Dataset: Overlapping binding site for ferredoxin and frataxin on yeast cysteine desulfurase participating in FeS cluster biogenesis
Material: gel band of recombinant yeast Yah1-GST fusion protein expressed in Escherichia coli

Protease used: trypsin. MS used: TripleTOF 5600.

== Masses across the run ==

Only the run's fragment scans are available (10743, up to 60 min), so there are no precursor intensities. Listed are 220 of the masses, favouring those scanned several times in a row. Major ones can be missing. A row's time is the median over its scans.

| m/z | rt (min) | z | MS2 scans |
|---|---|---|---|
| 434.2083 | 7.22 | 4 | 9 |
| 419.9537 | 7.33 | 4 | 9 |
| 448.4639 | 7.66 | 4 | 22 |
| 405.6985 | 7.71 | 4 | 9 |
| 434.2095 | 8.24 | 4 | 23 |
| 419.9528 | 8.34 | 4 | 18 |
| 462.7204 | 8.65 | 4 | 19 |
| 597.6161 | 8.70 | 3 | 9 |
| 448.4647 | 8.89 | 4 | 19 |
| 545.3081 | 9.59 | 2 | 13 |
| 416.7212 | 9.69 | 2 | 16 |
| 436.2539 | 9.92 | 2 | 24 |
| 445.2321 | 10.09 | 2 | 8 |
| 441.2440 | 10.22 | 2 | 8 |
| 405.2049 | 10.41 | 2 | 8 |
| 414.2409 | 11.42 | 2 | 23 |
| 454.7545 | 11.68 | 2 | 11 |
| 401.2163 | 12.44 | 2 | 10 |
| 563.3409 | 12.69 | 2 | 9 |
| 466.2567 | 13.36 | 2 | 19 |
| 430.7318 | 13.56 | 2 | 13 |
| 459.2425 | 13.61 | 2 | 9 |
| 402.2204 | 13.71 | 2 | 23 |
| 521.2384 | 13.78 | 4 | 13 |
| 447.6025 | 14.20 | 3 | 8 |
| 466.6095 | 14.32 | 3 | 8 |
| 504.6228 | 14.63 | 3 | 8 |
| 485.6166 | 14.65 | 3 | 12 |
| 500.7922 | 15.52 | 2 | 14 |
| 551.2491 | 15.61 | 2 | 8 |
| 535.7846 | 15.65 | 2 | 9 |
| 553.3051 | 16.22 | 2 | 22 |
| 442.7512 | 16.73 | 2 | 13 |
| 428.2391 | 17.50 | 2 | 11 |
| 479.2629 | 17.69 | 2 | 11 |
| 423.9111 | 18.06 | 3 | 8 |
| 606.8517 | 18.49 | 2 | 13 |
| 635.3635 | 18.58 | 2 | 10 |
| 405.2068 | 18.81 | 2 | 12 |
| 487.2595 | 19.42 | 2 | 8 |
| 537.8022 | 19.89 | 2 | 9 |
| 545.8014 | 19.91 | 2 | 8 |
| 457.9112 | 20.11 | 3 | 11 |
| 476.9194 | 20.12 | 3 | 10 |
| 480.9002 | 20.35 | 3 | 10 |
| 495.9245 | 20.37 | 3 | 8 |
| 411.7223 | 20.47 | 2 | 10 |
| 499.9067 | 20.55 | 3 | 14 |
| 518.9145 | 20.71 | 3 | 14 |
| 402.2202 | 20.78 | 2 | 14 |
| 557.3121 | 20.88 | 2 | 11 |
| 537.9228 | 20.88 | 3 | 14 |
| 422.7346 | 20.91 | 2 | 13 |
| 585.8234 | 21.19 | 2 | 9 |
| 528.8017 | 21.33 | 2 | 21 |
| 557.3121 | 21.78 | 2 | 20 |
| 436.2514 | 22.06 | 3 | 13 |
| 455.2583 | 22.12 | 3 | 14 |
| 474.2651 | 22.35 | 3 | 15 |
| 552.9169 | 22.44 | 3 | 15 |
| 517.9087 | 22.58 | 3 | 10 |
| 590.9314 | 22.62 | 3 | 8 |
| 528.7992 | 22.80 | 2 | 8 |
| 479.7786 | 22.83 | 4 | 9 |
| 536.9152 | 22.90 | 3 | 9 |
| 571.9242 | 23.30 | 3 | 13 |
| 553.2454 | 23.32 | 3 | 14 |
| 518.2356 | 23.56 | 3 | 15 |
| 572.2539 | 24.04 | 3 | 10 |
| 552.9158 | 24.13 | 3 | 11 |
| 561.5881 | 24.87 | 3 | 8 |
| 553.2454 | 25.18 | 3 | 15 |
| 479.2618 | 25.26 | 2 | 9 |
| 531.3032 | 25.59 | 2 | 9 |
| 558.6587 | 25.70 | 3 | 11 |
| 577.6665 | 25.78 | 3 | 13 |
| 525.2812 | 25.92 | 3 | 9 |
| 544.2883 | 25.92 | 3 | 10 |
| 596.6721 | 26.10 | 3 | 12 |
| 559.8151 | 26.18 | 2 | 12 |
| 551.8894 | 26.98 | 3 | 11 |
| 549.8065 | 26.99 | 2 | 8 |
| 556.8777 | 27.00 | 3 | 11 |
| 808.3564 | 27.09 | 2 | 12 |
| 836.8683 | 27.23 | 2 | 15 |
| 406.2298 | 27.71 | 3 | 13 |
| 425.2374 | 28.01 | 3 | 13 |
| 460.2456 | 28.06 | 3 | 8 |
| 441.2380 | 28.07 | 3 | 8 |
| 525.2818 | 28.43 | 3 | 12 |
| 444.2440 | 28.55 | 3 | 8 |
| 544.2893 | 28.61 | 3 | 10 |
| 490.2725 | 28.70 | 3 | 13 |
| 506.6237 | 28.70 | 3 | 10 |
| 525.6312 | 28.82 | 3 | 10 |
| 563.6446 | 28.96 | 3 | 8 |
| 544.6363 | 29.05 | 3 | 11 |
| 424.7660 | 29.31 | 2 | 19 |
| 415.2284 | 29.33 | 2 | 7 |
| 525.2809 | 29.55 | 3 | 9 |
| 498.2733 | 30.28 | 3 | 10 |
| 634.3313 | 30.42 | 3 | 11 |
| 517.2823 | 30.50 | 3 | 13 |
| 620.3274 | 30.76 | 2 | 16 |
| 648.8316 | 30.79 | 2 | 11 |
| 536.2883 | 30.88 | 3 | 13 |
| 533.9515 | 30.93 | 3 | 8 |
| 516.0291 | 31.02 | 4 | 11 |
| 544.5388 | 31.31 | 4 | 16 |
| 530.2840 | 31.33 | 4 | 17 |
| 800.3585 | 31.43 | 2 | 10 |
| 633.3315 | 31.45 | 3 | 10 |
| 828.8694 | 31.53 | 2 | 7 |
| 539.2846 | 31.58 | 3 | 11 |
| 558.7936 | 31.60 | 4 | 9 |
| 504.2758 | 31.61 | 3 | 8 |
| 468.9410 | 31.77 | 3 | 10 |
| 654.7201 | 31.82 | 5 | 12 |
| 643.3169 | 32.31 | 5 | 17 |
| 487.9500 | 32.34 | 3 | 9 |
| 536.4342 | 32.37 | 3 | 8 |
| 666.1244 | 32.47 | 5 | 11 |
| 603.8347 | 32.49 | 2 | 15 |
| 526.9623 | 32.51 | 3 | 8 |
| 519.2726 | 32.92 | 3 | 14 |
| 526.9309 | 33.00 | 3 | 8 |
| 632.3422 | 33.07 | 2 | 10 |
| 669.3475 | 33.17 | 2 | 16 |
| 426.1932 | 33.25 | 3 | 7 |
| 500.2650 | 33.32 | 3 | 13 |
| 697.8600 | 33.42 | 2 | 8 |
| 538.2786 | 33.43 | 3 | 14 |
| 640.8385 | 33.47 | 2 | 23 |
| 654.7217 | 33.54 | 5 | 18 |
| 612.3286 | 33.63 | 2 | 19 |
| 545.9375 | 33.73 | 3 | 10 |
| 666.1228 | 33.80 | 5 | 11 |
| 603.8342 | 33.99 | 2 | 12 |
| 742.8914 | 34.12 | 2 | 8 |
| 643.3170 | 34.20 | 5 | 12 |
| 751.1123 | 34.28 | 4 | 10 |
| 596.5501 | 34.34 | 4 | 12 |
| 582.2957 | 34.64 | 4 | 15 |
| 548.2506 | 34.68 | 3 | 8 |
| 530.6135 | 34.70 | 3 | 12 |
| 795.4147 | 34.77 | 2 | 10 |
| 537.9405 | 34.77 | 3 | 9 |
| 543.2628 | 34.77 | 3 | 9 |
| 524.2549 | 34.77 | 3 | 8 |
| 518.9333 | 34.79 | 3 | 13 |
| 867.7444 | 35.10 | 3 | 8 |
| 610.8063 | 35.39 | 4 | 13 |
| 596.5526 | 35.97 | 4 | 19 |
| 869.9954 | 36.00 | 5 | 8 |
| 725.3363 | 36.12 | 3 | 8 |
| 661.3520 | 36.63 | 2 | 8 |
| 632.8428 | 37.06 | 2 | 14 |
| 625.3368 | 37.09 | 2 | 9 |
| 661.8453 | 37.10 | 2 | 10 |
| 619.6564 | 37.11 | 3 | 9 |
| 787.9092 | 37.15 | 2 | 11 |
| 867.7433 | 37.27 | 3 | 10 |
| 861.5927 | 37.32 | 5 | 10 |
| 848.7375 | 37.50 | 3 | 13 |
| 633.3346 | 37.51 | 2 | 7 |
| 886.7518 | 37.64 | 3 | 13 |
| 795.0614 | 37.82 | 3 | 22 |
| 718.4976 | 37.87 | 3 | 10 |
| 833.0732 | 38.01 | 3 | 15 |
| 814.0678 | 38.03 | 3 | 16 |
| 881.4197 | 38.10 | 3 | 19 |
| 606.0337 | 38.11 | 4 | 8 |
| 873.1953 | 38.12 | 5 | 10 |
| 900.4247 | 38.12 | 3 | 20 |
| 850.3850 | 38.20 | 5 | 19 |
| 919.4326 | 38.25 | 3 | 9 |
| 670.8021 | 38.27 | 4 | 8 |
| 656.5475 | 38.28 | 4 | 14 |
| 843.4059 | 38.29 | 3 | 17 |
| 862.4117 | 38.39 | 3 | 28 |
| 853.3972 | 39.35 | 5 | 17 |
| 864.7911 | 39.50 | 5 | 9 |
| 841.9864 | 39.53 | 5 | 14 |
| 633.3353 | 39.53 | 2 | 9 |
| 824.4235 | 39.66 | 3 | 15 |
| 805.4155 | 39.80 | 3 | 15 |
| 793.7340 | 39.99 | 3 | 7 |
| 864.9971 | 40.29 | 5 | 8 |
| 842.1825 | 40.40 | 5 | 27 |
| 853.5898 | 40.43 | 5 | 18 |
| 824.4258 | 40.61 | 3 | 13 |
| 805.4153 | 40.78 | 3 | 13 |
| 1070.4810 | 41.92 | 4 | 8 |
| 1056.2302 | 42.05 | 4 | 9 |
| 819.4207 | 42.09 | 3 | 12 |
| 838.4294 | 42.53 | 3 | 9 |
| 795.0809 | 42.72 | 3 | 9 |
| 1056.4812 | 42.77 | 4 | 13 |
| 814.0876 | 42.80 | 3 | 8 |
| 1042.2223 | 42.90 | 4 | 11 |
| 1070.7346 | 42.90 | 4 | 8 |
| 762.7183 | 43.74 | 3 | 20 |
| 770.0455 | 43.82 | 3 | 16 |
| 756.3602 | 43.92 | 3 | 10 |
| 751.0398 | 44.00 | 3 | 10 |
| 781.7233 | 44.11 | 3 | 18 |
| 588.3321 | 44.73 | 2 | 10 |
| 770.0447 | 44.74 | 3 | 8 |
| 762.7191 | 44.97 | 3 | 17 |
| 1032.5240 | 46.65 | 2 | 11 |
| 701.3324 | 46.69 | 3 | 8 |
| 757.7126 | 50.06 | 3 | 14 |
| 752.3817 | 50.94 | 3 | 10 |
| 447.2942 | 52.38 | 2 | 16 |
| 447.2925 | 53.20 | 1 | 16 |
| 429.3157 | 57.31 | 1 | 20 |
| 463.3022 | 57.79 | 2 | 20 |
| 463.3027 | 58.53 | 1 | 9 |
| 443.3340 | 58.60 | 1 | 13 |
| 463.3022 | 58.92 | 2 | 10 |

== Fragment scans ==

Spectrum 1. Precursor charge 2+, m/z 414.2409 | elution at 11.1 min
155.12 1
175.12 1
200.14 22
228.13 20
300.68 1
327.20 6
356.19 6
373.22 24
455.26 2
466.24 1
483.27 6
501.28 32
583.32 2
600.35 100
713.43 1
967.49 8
Annotation: 175.12 is y1 +R; 373.22 is y3 +PT; 501.28 is y4 +Q; 600.35 is y5 +V; 300.68 is y5++; 713.43 is y6 +L; 228.13 is b2 +[+57.0215]-GL; 327.20 is b3 +V; 455.26 is b4 +Q; 356.19 is y3-NH3; 483.27 is y4-H2O; 583.32 is y5-NH3; 200.14 is a2
Best candidate: [+57.0215]-GLVQPTR (confidence 0.85); alternatively anything else (confidence 0.15)

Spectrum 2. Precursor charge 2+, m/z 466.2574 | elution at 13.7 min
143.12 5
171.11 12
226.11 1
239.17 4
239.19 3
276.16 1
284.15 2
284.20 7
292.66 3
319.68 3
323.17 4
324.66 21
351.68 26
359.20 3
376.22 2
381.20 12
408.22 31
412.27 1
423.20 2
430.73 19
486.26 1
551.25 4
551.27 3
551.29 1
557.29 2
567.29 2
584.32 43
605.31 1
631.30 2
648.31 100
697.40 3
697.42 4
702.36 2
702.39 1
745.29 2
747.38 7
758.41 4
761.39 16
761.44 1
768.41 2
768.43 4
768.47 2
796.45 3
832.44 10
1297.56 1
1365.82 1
Annotation: 276.16 is y2 +TR; 423.20 is y3 +M[+15.9949]; 551.25 is y4 +Q; 648.31 is y5 +P; 324.66 is y5++; 761.39 is y6 +L; 381.20 is y6++; 832.44 is y7 +A; 171.11 is b2 +VA; 284.20 is b3 +L; 359.20 is y3-CH4SO; 584.32 is y5-CH4SO; 631.30 is y5-NH3; 292.66 is y5-CH4SO++; 697.40 is y6-CH4SO; 768.43 is y7-CH4SO; 143.12 is a2
Best candidate: VALPQM[+15.9949]TR (confidence 0.99)

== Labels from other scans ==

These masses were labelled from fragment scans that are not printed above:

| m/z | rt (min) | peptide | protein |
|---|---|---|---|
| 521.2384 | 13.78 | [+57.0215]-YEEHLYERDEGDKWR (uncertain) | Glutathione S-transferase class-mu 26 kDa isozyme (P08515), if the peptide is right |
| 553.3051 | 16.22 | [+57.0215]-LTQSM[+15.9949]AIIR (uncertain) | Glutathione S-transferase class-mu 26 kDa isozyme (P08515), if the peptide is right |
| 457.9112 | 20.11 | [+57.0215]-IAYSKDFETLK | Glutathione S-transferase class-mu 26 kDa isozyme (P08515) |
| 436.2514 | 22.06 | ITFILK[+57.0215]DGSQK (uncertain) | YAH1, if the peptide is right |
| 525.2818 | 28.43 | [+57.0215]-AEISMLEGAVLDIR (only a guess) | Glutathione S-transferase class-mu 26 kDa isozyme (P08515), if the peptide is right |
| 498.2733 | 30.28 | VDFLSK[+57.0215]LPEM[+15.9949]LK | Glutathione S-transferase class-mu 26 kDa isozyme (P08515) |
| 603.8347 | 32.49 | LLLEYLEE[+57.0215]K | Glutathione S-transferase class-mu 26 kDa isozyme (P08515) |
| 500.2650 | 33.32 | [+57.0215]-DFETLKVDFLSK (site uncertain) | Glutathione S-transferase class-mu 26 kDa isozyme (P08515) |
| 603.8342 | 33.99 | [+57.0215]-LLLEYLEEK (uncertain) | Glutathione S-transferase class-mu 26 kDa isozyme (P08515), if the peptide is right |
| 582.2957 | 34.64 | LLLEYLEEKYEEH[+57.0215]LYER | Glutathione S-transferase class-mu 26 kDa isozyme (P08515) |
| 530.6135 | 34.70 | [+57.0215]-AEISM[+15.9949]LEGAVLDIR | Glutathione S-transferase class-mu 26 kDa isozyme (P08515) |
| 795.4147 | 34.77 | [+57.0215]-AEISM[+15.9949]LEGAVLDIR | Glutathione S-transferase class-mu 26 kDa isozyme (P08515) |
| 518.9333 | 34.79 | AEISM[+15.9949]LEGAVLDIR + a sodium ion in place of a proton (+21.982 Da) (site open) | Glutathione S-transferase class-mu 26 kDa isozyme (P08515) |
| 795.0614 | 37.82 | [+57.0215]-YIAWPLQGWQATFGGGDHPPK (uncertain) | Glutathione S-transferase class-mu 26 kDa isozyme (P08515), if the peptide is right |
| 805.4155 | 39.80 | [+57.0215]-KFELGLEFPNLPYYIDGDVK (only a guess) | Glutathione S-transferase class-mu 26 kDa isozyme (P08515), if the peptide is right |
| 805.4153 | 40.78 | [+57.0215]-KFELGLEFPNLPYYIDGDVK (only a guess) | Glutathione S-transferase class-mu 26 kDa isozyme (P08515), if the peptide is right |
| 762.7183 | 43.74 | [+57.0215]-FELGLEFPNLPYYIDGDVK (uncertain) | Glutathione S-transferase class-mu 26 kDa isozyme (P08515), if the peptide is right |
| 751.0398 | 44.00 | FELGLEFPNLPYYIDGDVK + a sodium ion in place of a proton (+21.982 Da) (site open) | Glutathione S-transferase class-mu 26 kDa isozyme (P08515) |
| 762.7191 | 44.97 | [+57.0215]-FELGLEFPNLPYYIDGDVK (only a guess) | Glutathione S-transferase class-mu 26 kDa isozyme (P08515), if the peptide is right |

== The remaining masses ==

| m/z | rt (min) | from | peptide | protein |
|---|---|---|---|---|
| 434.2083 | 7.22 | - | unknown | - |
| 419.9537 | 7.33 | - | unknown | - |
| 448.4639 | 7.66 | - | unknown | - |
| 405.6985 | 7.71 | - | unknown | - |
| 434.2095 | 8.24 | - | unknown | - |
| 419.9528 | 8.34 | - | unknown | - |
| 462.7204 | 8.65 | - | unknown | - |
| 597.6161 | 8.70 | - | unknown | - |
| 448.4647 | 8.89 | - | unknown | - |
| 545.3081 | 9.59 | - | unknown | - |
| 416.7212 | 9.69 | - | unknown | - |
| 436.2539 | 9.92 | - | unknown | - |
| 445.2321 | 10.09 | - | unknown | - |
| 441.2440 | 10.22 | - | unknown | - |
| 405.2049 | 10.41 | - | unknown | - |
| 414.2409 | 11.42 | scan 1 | [+57.0215]-GLVQPTR | Glutathione S-transferase class-mu 26 kDa isozyme (P08515) |
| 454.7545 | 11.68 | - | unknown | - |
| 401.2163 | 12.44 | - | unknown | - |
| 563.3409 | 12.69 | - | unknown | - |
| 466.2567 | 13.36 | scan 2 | VALPQM[+15.9949]TR | YAH1 |
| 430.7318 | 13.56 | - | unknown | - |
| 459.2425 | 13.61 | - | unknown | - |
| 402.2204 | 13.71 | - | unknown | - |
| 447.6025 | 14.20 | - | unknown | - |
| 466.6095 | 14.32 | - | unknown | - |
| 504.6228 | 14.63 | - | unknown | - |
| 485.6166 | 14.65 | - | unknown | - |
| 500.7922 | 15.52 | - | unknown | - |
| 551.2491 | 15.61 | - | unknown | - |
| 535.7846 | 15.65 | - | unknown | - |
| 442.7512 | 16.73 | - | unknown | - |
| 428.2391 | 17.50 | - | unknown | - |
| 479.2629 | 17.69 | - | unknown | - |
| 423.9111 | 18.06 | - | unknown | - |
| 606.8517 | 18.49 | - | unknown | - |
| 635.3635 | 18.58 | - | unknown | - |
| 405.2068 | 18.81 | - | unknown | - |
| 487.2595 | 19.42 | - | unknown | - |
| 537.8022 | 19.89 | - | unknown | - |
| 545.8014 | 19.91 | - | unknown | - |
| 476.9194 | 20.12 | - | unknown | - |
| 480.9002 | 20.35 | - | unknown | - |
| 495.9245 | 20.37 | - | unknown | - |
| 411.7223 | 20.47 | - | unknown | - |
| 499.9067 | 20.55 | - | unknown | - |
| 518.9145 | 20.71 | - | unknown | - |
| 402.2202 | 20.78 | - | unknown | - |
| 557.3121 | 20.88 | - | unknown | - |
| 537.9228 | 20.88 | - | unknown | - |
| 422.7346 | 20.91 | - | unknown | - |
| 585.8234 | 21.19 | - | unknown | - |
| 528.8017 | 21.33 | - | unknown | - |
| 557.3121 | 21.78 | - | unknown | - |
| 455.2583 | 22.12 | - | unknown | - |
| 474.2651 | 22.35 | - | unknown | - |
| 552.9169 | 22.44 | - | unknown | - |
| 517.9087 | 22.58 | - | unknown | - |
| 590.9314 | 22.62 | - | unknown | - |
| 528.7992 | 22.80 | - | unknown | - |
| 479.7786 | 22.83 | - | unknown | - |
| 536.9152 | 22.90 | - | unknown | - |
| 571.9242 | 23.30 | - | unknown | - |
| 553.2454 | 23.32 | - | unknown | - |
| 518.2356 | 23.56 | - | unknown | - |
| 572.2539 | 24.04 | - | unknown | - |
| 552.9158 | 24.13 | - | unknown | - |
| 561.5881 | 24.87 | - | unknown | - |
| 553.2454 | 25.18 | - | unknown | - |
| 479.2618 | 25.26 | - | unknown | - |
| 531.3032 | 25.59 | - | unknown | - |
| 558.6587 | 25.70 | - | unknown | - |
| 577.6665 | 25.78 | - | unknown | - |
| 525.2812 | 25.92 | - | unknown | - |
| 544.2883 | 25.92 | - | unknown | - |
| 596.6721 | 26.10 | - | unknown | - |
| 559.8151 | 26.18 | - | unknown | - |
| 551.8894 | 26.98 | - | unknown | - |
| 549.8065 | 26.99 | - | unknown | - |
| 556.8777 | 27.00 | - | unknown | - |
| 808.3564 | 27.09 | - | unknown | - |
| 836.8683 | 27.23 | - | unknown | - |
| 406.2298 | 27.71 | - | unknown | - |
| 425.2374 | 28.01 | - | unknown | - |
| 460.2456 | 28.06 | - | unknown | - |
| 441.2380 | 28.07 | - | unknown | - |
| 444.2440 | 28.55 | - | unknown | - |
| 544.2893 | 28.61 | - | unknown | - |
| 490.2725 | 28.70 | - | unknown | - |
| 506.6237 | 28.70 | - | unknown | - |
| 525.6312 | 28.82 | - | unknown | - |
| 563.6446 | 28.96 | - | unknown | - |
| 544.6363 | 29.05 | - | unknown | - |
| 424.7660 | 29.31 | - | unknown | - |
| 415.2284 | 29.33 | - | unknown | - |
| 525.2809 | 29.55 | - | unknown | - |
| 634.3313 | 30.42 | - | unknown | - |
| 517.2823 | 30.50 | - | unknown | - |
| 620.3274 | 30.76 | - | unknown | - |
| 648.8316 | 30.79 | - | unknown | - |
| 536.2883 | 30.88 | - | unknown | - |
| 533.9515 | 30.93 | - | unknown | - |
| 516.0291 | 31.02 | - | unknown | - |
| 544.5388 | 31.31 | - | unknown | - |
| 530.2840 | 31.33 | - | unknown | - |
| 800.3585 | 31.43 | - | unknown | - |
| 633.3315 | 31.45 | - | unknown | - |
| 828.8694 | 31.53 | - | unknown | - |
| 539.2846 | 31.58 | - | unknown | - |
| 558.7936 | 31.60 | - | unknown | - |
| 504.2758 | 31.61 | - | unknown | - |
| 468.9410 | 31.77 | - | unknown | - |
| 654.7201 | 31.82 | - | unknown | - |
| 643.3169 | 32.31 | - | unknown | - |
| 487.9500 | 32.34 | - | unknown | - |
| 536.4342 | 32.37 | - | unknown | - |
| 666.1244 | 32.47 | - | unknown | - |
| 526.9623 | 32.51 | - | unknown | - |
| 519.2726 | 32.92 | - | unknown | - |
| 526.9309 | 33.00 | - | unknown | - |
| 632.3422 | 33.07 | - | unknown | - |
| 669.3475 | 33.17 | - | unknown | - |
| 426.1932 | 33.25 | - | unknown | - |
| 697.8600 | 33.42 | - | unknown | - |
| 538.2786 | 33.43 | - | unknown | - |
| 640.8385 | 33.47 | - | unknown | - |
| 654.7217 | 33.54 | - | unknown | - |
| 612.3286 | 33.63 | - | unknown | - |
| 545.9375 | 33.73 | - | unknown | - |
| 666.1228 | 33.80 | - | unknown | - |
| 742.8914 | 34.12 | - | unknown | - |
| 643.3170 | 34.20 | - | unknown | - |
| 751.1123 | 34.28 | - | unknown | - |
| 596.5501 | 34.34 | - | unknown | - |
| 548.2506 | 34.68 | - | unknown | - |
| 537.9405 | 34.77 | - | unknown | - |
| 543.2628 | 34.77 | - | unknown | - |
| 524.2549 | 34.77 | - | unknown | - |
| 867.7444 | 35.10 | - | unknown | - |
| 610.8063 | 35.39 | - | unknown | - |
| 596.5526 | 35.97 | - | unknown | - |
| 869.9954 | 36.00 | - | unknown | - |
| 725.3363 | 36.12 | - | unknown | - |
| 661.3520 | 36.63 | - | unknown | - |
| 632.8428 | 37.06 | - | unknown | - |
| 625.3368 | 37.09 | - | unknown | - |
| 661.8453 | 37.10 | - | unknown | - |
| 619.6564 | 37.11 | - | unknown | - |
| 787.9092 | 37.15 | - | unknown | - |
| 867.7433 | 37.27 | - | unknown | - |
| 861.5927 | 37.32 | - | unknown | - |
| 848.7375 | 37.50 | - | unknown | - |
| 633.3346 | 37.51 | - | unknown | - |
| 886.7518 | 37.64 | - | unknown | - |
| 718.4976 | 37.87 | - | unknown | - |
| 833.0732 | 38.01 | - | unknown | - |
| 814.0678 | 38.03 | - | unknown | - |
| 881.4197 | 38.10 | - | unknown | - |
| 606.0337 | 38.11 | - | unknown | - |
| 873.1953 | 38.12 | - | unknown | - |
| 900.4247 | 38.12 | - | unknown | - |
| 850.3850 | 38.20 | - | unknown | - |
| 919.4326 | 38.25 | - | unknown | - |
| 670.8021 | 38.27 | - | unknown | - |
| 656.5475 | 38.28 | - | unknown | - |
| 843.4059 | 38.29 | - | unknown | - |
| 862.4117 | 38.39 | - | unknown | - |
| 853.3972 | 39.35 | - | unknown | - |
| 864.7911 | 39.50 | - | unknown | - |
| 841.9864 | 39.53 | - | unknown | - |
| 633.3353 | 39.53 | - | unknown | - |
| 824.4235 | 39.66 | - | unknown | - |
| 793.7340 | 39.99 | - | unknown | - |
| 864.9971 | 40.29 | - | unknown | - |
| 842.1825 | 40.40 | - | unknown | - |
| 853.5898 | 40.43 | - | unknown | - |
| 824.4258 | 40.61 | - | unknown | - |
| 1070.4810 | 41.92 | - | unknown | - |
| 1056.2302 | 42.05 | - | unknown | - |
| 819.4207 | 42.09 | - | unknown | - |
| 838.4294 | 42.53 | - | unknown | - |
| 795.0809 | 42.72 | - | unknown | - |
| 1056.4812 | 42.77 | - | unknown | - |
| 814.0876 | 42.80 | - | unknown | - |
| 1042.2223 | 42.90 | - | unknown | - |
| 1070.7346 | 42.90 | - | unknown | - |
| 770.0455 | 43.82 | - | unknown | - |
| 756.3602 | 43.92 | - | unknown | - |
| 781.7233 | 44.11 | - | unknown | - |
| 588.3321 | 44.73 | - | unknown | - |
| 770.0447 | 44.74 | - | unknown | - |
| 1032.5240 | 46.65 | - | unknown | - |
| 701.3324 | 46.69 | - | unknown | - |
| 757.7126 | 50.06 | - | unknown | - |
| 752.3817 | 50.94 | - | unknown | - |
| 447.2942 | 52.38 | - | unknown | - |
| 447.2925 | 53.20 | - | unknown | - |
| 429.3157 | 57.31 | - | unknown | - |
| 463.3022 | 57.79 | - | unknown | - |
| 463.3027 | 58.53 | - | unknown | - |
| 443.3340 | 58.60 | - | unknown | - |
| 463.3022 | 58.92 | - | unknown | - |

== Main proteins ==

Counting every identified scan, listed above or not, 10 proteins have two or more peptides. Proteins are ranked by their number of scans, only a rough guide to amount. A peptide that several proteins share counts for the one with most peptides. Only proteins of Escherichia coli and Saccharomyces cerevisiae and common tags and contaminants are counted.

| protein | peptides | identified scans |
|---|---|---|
| Glutathione S-transferase class-mu 26 kDa isozyme (P08515, Schistosoma japonicum) | 36 | 604 |
| Adrenodoxin homolog, mitochondrial (YAH1, Q12184) | 4 | 58 |
| Keratin, type II cytoskeletal 1 (KRT1, P04264, Homo sapiens), a common contaminant | 9 | 16 |
| Outer membrane porin F (ompF, P02931, Escherichia coli) | 4 | 12 |
| Trypsin (P00761, Sus scrofa), a common contaminant | 3 | 6 |
| Glyceraldehyde-3-phosphate dehydrogenase A (gapA, P0A9B4, Escherichia coli) | 2 | 5 |
| Keratin, type I cytoskeletal 10 (KRT10, P13645, Homo sapiens), a common contaminant | 2 | 5 |
| Keratin, type I cytoskeletal 9 (KRT9, P35527, Homo sapiens), a common contaminant | 3 | 4 |
| Protein RecA (recA, P0A7G8, Escherichia coli) | 2 | 4 |
| Elongation factor Tu (tufA, P0A6N3, Escherichia coli) | 2 | 3 |